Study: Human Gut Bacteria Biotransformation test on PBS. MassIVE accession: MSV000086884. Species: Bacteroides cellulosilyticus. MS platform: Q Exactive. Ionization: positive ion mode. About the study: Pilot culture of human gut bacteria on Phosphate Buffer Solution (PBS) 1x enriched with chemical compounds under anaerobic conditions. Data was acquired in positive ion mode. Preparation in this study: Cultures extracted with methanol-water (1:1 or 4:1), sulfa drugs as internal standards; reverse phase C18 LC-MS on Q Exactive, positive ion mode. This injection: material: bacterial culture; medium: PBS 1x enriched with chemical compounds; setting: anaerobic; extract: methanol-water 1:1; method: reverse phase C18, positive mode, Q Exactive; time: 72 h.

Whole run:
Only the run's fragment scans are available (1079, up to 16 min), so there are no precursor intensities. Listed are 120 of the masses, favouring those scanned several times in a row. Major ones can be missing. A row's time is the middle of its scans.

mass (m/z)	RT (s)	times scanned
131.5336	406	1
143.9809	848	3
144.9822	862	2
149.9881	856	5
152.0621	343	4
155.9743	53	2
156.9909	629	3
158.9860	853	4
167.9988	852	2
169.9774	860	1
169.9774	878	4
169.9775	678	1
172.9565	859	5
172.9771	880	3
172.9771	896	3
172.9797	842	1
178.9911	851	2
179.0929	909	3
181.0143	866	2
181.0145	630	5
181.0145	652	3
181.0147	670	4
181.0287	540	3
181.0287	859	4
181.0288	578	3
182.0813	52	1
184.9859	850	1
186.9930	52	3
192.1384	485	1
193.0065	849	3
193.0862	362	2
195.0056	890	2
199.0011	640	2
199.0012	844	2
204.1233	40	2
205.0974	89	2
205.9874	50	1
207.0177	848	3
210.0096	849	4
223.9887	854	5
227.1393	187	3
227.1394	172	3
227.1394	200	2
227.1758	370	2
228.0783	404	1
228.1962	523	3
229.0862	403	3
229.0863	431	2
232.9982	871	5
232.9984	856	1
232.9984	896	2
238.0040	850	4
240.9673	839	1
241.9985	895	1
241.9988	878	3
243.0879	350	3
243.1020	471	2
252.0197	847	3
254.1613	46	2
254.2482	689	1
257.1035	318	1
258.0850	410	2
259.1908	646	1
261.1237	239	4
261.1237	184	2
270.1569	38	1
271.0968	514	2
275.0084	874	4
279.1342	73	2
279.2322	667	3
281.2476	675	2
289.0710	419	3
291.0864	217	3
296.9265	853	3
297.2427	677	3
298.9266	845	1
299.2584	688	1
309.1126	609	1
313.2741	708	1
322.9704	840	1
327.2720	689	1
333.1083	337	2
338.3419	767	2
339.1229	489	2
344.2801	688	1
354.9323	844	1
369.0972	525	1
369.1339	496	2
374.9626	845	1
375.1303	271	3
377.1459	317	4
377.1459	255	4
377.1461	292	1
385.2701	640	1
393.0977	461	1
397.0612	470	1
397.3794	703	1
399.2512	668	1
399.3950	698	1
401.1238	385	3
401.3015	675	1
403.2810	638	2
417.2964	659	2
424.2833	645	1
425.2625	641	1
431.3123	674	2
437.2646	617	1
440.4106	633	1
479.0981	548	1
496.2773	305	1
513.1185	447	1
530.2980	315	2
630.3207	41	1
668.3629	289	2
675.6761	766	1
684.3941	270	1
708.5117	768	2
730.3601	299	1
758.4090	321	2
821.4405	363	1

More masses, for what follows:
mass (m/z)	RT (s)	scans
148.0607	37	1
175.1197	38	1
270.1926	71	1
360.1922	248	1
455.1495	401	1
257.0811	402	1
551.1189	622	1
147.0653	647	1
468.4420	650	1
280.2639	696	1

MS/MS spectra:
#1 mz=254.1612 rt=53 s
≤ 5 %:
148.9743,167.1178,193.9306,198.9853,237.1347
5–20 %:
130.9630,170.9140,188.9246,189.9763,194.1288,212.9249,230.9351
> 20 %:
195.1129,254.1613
[M+H]+ of C11H19N5O2; a weak lead is Verpacamide A, NC(N)=NCCCC1NC(=O)C2CCCN2C1=O or something close to it. Class: Carboxylic acids and derivatives.
Peak formulas, by exact mass:
  167.1178 = C9H15N2O+ (C2H5N3O lost)
  194.1288 = C10H16N3O+ (CH4N2O lost)
  195.1129 = C10H15N2O2+ (CH5N3 lost)
  237.1347 = C11H17N4O2+ (NH3 lost)
  254.1613 = C11H20N5O2+ precursor

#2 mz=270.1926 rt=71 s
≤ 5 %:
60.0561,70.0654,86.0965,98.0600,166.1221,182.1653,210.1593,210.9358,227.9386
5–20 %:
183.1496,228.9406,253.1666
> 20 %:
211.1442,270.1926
[M+H]+ of C12H23N5O2; a weak lead is cyclo(L-Leu-Arg), CC(C)CC1NC(=O)C(CCCNC(=N)N)NC1=O or something close to it. Class: Carboxylic acids and derivatives.
Ranked candidates for C12H23N5O2 [M+H]+:
  cyclo(L-Leu-Arg), CC(C)CC1NC(=O)C(CCCNC(=N)N)NC1=O: 0.26
  CCC(C)C1NC(=O)C(CCCNC(=N)N)NC1=O (in silico): 0.08
  other: 0.66
Peak formulas, by exact mass:
  70.0654 = C4H8N+
  98.0600 = C5H8NO+
  183.1496 = C10H19N2O+ (C2H5N3O lost)
  210.1593 = C11H20N3O+ (CH4N2O lost)
  211.1442 = C11H19N2O2+ (CH5N3 lost)
  253.1666 = C12H21N4O2+ (NH3 lost)
  270.1926 = C12H24N5O2+ precursor

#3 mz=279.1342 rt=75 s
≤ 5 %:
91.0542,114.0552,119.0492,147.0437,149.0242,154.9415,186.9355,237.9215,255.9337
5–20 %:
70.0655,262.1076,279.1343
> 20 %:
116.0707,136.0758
Neutral formula C14H18N2O4 ([M+H]+); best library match tyrosyl-proline, SMILES NC(Cc1ccc(O)cc1)C(=O)N1CCCC1C(=O)O. No standard was run, so an isomer is possible.
Peak formulas, by exact mass:
  70.0655 = C4H8N+ pyrrolinium (proline/pyrrolidine immonium)
  91.0542 = C7H7+ benzyl/tropylium
  114.0552 = C5H8NO2+ from *N1CCCC1C(=O)O
  116.0707 = C5H10NO2+ from *N1CCCC1C(=O)O
  119.0492 = C8H7O+
  136.0758 = C8H10NO+ tyrosine immonium
  147.0437 = C9H7O2+
  262.1076 = C14H16NO4+ (NH3 lost)
  279.1343 = C14H19N2O4+ precursor

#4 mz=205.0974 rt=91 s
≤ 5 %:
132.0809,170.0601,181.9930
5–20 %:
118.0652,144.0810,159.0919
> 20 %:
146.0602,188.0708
Level 2: Tryptophan | C11H12N2O2 | [M+H]+ | NC(Cc1c[nH]c2ccccc12)C(=O)O The spectrum does not separate it from O=C(O)CNCc1c[nH]c2ccccc12. Class: Organoheterocyclic compounds > Indoles and derivatives.
Peak formulas, by exact mass:
  118.0652 = C8H8N+ (C3H5NO2 lost)
  132.0809 = C9H10N+ (C2H3NO2 lost)
  144.0810 = C10H10N+ (CH3NO2 lost)
  146.0602 = C9H8NO+ (C2H5NO lost)
  159.0919 = C10H11N2+ (CH2O2 lost)
  170.0601 = C11H8NO+ (H2O + NH3 lost)
  188.0708 = C11H10NO2+ (NH3 lost)

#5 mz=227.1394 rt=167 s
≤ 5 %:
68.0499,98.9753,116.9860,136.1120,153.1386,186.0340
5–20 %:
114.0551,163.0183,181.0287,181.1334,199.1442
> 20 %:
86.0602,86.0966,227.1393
[M+H]+ of C11H18N2O3; a weak lead is cyclo(L-Leu-L-4-Hyp), CC(C)CC1NC(=O)C2CC(O)CN2C1=O or something close to it. Class: Carboxylic acids and derivatives.
Ranked candidates for C11H18N2O3 [M+H]+:
  cyclo(L-Leu-L-4-Hyp), CC(C)CC1NC(=O)C2CC(O)CN2C1=O: 0.16
  CC(C)CC1NC(=O)C2C(O)CCN2C1=O: 0.16
  CCC(C)C1NC(=O)C2CC(O)CN2C1=O: 0.06
  CC(C)CC1N=C(O)C2CCC(O)N2C1=O: 0.05
  other: 0.57
Peak formulas, by exact mass:
  68.0499 = C4H6N+
  86.0602 = C4H8NO+
  86.0966 = C5H12N+
  114.0551 = C5H8NO2+
  153.1386 = C9H17N2+ (C2H2O3 lost)
  181.1334 = C10H17N2O+ (CH2O2 lost)
  199.1442 = C10H19N2O2+ (CO lost)
  227.1393 = C11H19N2O3+ precursor

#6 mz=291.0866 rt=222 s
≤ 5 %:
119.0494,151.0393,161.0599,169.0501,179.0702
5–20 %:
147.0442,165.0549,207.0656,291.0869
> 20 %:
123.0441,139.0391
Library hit: epicatechin; C15H14O6; [M+H]+; Oc1cc(O)c2c(c1)OC(c1ccc(O)c(O)c1)C(O)C2. The isomer 3`,4,4`,5,7-Pentahydroxyflavan (Oc1cc(O)c2c(c1)OC(c1ccc(O)c(O)c1)CC2O) fits about as well. Belongs to Phenylpropanoids and polyketides / Flavonoids.
Peak formulas, by exact mass:
  119.0494 = C8H7O+
  123.0441 = C7H7O2+
  139.0391 = C7H7O3+
  147.0442 = C9H7O2+
  151.0393 = C8H7O3+
  161.0599 = C10H9O2+
  165.0549 = C9H9O3+
  169.0501 = C8H9O4+
  179.0702 = C10H11O3+
  207.0656 = C11H11O4+ (C4H4O2 lost)
  291.0869 = C15H15O6+ precursor

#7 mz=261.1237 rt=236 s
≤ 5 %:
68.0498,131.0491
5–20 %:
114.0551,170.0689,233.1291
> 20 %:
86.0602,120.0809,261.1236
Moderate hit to cyclo(Phe-4-Hyp), O=C1NC(Cc2ccccc2)C(=O)N2CC(O)CC12; C14H16N2O3 as [M+H]+. The formula is firmer than the structure.
Peak formulas, by exact mass:
  114.0551 = C5H8NO2+
  120.0809 = C8H10N+
  131.0491 = C9H7O+
  233.1291 = C13H17N2O2+ (CO lost)
  261.1236 = C14H17N2O3+ precursor

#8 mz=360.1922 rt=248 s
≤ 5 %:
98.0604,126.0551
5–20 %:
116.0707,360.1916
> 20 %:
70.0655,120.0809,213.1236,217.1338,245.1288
[M+H]+ of C19H25N3O4; probably Phe-Pro-Pro, NC(Cc1ccccc1)C(=O)N1CCCC1C(=O)N1CCCC1C(=O)O or a near isomer.
Peak formulas, by exact mass:
  70.0655 = C4H8N+
  116.0707 = C5H10NO2+
  120.0809 = C8H10N+
  213.1236 = C10H17N2O3+
  217.1338 = C13H17N2O+
  245.1288 = C14H17N2O2+
  360.1916 = C19H26N3O4+ precursor

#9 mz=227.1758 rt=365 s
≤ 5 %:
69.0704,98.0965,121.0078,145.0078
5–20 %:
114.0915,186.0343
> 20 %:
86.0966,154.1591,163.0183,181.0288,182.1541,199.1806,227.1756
[M+H]+ of C12H22N2O2; a weak lead is Cyclo(L-leucyl-leucyl), CC(C)CC1NC(=O)C(CC(C)C)NC1=O or something close to it. Class: Carboxylic acids and derivatives.
Peak formulas, by exact mass:
  69.0704 = C5H9+
  86.0966 = C5H12N+
  114.0915 = C6H12NO+
  154.1591 = C10H20N+ (C2H3NO2 lost)
  182.1541 = C11H20NO+ (CH3NO lost)
  199.1806 = C11H23N2O+ (CO lost)
  227.1756 = C12H23N2O2+ precursor

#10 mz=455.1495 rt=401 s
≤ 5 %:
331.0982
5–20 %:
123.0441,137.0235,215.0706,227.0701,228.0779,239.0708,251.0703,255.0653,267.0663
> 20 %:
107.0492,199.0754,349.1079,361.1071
epsilon-viniferin, C28H22O6, [M+H]+, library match (level 2). SMILES c12cc(O)cc(C=Cc3ccc(O)cc3)c1C(c1cc(O)cc(O)c1)C(c1ccc(O)cc1)O2. (2-arylbenzofuran flavonoids).
Peak formulas, by exact mass:
  107.0492 = C7H7O+
  123.0441 = C7H7O2+
  137.0235 = C7H5O3+
  199.0754 = C13H11O2+
  215.0706 = C13H11O3+
  227.0701 = C14H11O3+
  239.0708 = C15H11O3+
  251.0703 = C16H11O3+
  255.0653 = C15H11O4+
  267.0663 = C16H11O4+
  349.1079 = C21H17O5+
  361.1071 = C22H17O5+ (C6H6O lost)

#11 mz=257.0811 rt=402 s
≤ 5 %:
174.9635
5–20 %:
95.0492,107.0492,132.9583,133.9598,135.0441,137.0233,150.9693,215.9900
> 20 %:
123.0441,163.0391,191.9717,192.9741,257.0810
[M+H]+ of C15H12O4; best candidate, uncertain: Dihydrodaidzein, O=C1c2ccc(O)cc2OCC1c1ccc(O)cc1. Class: Isoflavonoids.
Ranked candidates for C15H12O4 [M+H]+:
  Dihydrodaidzein, O=C1c2ccc(O)cc2OCC1c1ccc(O)cc1: 0.53
  5-hydroxy-3-(4-hydroxyphenyl)-2,3-dihydrochromen-4-one, O=C1c2c(O)cccc2OCC1c1ccc(O)cc1: 0.05
  other: 0.42
Peak formulas, by exact mass:
  95.0492 = C6H7O+
  107.0492 = C7H7O+
  123.0441 = C7H7O2+
  135.0441 = C8H7O2+
  137.0233 = C7H5O3+
  163.0391 = C9H7O3+ (C6H6O lost)
  257.0810 = C15H13O4+ precursor

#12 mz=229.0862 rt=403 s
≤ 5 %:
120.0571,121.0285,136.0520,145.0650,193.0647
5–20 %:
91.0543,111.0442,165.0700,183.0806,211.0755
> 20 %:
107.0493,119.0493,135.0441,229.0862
Likely O=C1C=C(C=Cc2ccc(O)cc2)C=C(O)C1 (C14H12O3, [M+H]+). Class: Stilbenes.
Ranked candidates for C14H12O3 [M+H]+:
  O=C1C=C(C=Cc2ccc(O)cc2)C=C(O)C1: 0.75
  other: 0.25
Peak formulas, by exact mass:
  91.0543 = C7H7+ benzyl/tropylium
  107.0493 = C7H7O+
  111.0442 = C6H7O2+ from *C1=CC(=O)CC(O)=C1
  119.0493 = C8H7O+ from *C=Cc1ccc(O)cc1
  135.0441 = C8H7O2+ from *C=CC1=CC(=O)CC(O)=C1
  145.0650 = C10H9O+ (C4H4O2 lost)
  165.0700 = C13H9+ (CH2O2 + H2O lost)
  183.0806 = C13H11O+ (CH2O2 lost)
  211.0755 = C14H11O2+ (H2O lost)
  229.0862 = C14H13O3+ precursor

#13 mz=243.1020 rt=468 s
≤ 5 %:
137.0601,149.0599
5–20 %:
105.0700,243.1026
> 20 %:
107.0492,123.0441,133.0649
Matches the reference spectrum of Equol. Formula C15H14O3, ion [M+H]+, structure Oc1ccc(C2COc3cc(O)ccc3C2)cc1. Belongs to Isoflavonoids.
Peak formulas, by exact mass:
  105.0700 = C8H9+
  107.0492 = C7H7O+ hydroxybenzyl
  123.0441 = C7H7O2+
  133.0649 = C9H9O+
  137.0601 = C8H9O2+
  149.0599 = C9H9O2+ from *C1COc2cc(O)ccc2C1
  243.1026 = C15H15O3+ precursor

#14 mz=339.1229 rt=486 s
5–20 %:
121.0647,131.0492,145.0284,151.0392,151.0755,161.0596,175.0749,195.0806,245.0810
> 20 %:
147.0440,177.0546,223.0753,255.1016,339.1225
C20H18O5, seen as [M+H]+. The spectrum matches Demethoxycurcumin, C(C(=O)C=Cc1ccc(O)cc1)C(=O)C=Cc1ccc(O)c(OC)c1 (MSI level 2).
Peak formulas, by exact mass:
  121.0647 = C8H9O+ from *C=Cc1ccc(O)cc1
  131.0492 = C9H7O+
  145.0284 = C9H5O2+
  147.0440 = C9H7O2+ coumaroyl acylium
  151.0392 = C8H7O3+
  151.0755 = C9H11O2+
  161.0596 = C10H9O2+ from *CC(=O)C=Cc1ccc(O)cc1
  175.0749 = C11H11O2+
  177.0546 = C10H9O3+ feruloyl acylium
  195.0806 = C14H11O+
  223.0753 = C15H11O2+
  255.1016 = C16H15O3+ (C4H4O2 lost)
  339.1225 = C20H19O5+ precursor

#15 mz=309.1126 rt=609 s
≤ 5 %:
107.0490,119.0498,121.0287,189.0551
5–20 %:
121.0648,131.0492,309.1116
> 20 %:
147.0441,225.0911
Level 2: Bisdemethoxycurcumin | C19H16O4 | [M+H]+ | c1cc(O)ccc1C=CC(=O)CC(=O)C=Cc1ccc(O)cc1 Alternative with the same formula: 5-hydroxy-1,7-bis(4-hydroxyphenyl)hepta-1,4,6-trien-3-one (O=C(C=Cc1ccc(O)cc1)C=C(O)C=Cc1ccc(O)cc1).
Peak formulas, by exact mass:
  107.0490 = C7H7O+
  119.0498 = C8H7O+
  121.0287 = C7H5O2+
  121.0648 = C8H9O+
  131.0492 = C9H7O+
  147.0441 = C9H7O2+
  189.0551 = C11H9O3+
  225.0911 = C15H13O2+ (C4H4O2 lost)
  309.1116 = C19H17O4+ precursor

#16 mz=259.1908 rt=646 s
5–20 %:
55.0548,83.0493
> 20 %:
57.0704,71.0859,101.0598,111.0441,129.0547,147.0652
[M+H]+ of C14H26O4; probably Mono(2-ethylhexyl) adipate, CCCCC(CC)COC(=O)CCCCC(=O)O or a near isomer.
Ranked candidates for C14H26O4 [M+H]+:
  Mono(2-ethylhexyl) adipate, CCCCC(CC)COC(=O)CCCCC(=O)O: 0.40
  Diisobutyl adipate, CC(C)COC(=O)CCCCC(=O)OCC(C)C: 0.04
  other: 0.56
Peak formulas, by exact mass:
  55.0548 = C4H7+
  57.0704 = C4H9+
  71.0859 = C5H11+
  83.0493 = C5H7O+
  101.0598 = C5H9O2+
  111.0441 = C6H7O2+
  129.0547 = C6H9O3+
  147.0652 = C6H11O4+

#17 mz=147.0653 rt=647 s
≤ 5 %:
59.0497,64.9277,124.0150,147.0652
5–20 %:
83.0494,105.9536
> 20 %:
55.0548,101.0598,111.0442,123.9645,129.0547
[M+H]+ of adipic acid (C6H10O4); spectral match. O=C(O)CCCCC(=O)O A positional isomer or stereoisomer could give the same spectrum.
Peak formulas, by exact mass:
  55.0548 = C4H7+ (C2H4O4 lost)
  59.0497 = C3H7O+ (C3H4O3 lost)
  83.0494 = C5H7O+ (CH2O2 + H2O lost)
  101.0598 = C5H9O2+ (CH2O2 lost)
  111.0442 = C6H7O2+ (2 H2O lost)
  129.0547 = C6H9O3+ (H2O lost)
  147.0652 = C6H11O4+ precursor

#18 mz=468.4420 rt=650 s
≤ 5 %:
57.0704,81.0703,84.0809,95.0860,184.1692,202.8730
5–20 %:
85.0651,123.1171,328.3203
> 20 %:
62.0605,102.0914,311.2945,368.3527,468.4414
[M+H]+ of C29H57NO3; probably CCCCCCCCCCCCCCCCCC(=O)OCCN1C(C)(C)CC(O)CC1(C)C or a near isomer.
Peak formulas, by exact mass:
  57.0704 = C4H9+
  62.0605 = C2H8NO+
  81.0703 = C6H9+
  84.0809 = C5H10N+
  85.0651 = C5H9O+
  95.0860 = C7H11+
  102.0914 = C5H12NO+
  123.1171 = C9H15+
  311.2945 = C20H39O2+
  328.3203 = C20H42NO2+
  368.3527 = C23H46NO2+
  468.4414 = C29H58NO3+ precursor

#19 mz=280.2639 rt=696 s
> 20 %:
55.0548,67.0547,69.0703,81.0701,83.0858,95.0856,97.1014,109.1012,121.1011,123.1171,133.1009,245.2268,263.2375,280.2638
Tentatively the lipid FA 18:2 amide (C18H33NO, [M+H]+).
Peak formulas, by exact mass:
  55.0548 = C4H7+
  67.0547 = C5H7+
  69.0703 = C5H9+
  81.0701 = C6H9+
  83.0858 = C6H11+
  95.0856 = C7H11+
  97.1014 = C7H13+
  109.1012 = C8H13+
  121.1011 = C9H13+
  123.1171 = C9H15+
  133.1009 = C10H13+
  245.2268 = C18H29+ (H2O + NH3 lost)
  263.2375 = C18H31O+ (NH3 lost)
  280.2638 = C18H34NO+ precursor

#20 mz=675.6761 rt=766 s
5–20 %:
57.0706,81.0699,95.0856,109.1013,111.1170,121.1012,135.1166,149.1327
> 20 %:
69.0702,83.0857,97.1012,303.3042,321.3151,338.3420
Tentatively the lipid FA 22:1 amide (C22H43NO, [2M+H]+). This ion alone may not settle the call.
Peak formulas, by exact mass:
  57.0706 = C4H9+
  69.0702 = C5H9+
  81.0699 = C6H9+
  83.0857 = C6H11+
  95.0856 = C7H11+
  97.1012 = C7H13+
  109.1013 = C8H13+
  111.1170 = C8H15+
  121.1012 = C9H13+
  135.1166 = C10H15+
  149.1327 = C11H17+
  303.3042 = C22H39+
  321.3151 = C22H41O+
  338.3420 = C22H44NO+

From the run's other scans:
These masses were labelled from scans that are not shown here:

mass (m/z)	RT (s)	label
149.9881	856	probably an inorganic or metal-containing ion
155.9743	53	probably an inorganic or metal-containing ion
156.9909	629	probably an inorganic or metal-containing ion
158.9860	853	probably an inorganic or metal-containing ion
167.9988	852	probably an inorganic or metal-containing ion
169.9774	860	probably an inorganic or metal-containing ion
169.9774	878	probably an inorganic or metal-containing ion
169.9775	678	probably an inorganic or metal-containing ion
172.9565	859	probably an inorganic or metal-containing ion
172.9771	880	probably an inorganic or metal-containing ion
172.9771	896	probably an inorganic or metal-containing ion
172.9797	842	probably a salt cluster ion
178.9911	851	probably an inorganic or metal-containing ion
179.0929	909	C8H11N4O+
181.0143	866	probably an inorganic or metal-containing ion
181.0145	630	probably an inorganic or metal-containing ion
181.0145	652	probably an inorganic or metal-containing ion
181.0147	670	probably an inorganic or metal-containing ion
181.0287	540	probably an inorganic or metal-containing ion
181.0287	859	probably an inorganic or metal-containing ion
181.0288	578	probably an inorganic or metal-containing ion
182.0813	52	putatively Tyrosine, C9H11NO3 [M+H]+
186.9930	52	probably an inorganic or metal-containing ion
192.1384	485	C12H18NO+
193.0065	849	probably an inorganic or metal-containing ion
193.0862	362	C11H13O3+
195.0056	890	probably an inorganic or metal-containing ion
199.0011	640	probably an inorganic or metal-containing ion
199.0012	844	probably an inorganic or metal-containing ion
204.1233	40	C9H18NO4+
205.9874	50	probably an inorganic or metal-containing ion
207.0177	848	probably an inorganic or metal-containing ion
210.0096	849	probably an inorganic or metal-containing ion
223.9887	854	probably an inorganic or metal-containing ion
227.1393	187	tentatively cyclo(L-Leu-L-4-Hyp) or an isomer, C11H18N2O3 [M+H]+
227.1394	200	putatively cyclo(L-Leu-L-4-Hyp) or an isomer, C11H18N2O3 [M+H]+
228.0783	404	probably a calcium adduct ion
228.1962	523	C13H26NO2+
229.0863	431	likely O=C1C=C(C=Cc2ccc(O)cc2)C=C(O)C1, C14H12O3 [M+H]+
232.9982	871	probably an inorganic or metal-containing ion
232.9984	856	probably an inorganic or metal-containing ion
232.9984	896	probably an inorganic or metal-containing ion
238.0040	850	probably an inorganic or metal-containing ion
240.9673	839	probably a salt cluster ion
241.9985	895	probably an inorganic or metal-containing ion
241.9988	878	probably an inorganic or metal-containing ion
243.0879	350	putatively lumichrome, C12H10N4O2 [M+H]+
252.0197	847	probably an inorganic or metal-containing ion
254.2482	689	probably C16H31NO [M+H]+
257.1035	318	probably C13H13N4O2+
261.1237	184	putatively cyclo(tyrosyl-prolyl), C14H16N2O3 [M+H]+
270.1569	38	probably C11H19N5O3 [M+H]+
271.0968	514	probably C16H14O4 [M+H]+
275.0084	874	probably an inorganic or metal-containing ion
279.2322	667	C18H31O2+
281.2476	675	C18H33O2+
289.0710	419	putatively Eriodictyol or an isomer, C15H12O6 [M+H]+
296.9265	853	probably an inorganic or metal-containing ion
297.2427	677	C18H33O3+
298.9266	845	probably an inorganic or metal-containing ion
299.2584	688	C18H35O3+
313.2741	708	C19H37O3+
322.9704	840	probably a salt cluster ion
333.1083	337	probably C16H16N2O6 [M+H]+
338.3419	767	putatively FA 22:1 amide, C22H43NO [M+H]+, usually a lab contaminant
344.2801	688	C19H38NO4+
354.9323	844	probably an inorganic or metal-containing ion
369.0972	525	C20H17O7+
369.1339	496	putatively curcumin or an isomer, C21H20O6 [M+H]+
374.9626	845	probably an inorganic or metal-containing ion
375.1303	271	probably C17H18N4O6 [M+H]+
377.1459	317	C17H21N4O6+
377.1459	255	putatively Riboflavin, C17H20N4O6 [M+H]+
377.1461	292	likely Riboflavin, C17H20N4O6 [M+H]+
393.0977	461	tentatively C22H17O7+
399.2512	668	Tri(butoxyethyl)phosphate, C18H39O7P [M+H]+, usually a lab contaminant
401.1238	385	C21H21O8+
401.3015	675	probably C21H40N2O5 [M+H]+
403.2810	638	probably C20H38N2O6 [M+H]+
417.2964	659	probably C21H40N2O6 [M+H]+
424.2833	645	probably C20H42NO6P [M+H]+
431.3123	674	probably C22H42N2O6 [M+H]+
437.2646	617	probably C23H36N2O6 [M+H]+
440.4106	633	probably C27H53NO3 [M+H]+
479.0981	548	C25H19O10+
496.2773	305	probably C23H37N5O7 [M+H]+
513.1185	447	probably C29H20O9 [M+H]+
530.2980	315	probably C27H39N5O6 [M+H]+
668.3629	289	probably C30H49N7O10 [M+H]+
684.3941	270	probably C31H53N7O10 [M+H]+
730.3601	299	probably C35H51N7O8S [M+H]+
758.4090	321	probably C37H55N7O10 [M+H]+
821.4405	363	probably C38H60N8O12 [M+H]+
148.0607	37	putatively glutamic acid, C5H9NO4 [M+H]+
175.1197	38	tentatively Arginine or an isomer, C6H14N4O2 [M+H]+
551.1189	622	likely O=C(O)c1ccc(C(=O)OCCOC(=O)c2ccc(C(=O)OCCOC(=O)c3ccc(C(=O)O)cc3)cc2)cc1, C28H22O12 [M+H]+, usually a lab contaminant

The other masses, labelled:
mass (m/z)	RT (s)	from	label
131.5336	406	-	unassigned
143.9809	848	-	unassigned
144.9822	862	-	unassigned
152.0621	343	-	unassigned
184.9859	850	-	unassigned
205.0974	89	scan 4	putatively Tryptophan or an isomer, C11H12N2O2 [M+H]+
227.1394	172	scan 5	tentatively cyclo(L-Leu-L-4-Hyp) or an isomer, C11H18N2O3 [M+H]+
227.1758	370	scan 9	tentatively Cyclo(L-leucyl-leucyl) or an isomer, C12H22N2O2 [M+H]+
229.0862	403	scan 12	likely O=C1C=C(C=Cc2ccc(O)cc2)C=C(O)C1, C14H12O3 [M+H]+
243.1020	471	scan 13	putatively Equol, C15H14O3 [M+H]+
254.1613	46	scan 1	tentatively Verpacamide A or an isomer, C11H19N5O2 [M+H]+
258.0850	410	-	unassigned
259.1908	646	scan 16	likely Mono(2-ethylhexyl) adipate or an isomer, C14H26O4 [M+H]+, usually a lab contaminant
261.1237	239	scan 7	tentatively cyclo(Phe-4-Hyp) or an isomer, C14H16N2O3 [M+H]+
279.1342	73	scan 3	putatively tyrosyl-proline, C14H18N2O4 [M+H]+
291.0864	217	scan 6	putatively epicatechin or an isomer, C15H14O6 [M+H]+
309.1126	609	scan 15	putatively Bisdemethoxycurcumin or an isomer, C19H16O4 [M+H]+
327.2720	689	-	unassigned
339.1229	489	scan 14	putatively Demethoxycurcumin, C20H18O5 [M+H]+
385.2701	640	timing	probably [M+H-H2O]+ of the molecule that gives 403.2810 (C20H38N2O6)
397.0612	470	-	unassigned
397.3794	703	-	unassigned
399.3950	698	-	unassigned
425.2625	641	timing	probably [M+Na]+ of the molecule that gives 403.2810 (C20H38N2O6)
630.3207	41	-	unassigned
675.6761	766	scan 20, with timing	probably [2M+H]+ of the molecule that gives 338.3419 (putatively FA 22:1 amide), usually a lab contaminant
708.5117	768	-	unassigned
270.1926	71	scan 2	tentatively cyclo(L-Leu-Arg) or an isomer, C12H23N5O2 [M+H]+
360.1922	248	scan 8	likely Phe-Pro-Pro or an isomer, C19H25N3O4 [M+H]+
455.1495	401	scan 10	putatively epsilon-viniferin, C28H22O6 [M+H]+
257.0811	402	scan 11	tentatively Dihydrodaidzein, C15H12O4 [M+H]+
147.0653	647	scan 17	putatively adipic acid, C6H10O4 [M+H]+
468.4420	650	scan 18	likely CCCCCCCCCCCCCCCCCC(=O)OCCN1C(C)(C)CC(O)CC1(C)C or an isomer, C29H57NO3 [M+H]+, usually a lab contaminant
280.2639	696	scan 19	tentatively FA 18:2 amide, C18H33NO [M+H]+

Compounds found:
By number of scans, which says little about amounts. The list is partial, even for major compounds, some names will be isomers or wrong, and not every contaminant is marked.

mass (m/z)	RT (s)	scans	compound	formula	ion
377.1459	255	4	putatively Riboflavin	C17H20N4O6	[M+H]+
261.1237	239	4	tentatively cyclo(Phe-4-Hyp) or an isomer	C14H16N2O3	[M+H]+
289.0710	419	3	putatively Eriodictyol or an isomer	C15H12O6	[M+H]+
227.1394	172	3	tentatively cyclo(L-Leu-L-4-Hyp) or an isomer	C11H18N2O3	[M+H]+
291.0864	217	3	putatively epicatechin or an isomer	C15H14O6	[M+H]+
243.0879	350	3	putatively lumichrome	C12H10N4O2	[M+H]+
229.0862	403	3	likely O=C1C=C(C=Cc2ccc(O)cc2)C=C(O)C1	C14H12O3	[M+H]+
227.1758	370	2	tentatively Cyclo(L-leucyl-leucyl) or an isomer	C12H22N2O2	[M+H]+
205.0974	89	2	putatively Tryptophan or an isomer	C11H12N2O2	[M+H]+
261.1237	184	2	putatively cyclo(tyrosyl-prolyl)	C14H16N2O3	[M+H]+
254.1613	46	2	tentatively Verpacamide A or an isomer	C11H19N5O2	[M+H]+
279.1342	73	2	putatively tyrosyl-proline	C14H18N2O4	[M+H]+
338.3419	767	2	putatively FA 22:1 amide, usually a lab contaminant	C22H43NO	[M+H]+
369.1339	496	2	putatively curcumin or an isomer	C21H20O6	[M+H]+
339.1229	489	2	putatively Demethoxycurcumin	C20H18O5	[M+H]+
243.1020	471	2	putatively Equol	C15H14O3	[M+H]+
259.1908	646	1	likely Mono(2-ethylhexyl) adipate or an isomer, usually a lab contaminant	C14H26O4	[M+H]+
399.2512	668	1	Tri(butoxyethyl)phosphate, usually a lab contaminant	C18H39O7P	[M+H]+
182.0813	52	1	putatively Tyrosine	C9H11NO3	[M+H]+
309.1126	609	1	putatively Bisdemethoxycurcumin or an isomer	C19H16O4	[M+H]+
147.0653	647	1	putatively adipic acid	C6H10O4	[M+H]+
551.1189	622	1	likely O=C(O)c1ccc(C(=O)OCCOC(=O)c2ccc(C(=O)OCCOC(=O)c3ccc(C(=O)O)cc3)cc2)cc1, usually a lab contaminant	C28H22O12	[M+H]+
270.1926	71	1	tentatively cyclo(L-Leu-Arg) or an isomer	C12H23N5O2	[M+H]+
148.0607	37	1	putatively glutamic acid	C5H9NO4	[M+H]+
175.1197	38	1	tentatively Arginine or an isomer	C6H14N4O2	[M+H]+
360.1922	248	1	likely Phe-Pro-Pro or an isomer	C19H25N3O4	[M+H]+
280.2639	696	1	tentatively FA 18:2 amide	C18H33NO	[M+H]+
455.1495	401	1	putatively epsilon-viniferin	C28H22O6	[M+H]+
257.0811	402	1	tentatively Dihydrodaidzein	C15H12O4	[M+H]+
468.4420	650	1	likely CCCCCCCCCCCCCCCCCC(=O)OCCN1C(C)(C)CC(O)CC1(C)C or an isomer, usually a lab contaminant	C29H57NO3	[M+H]+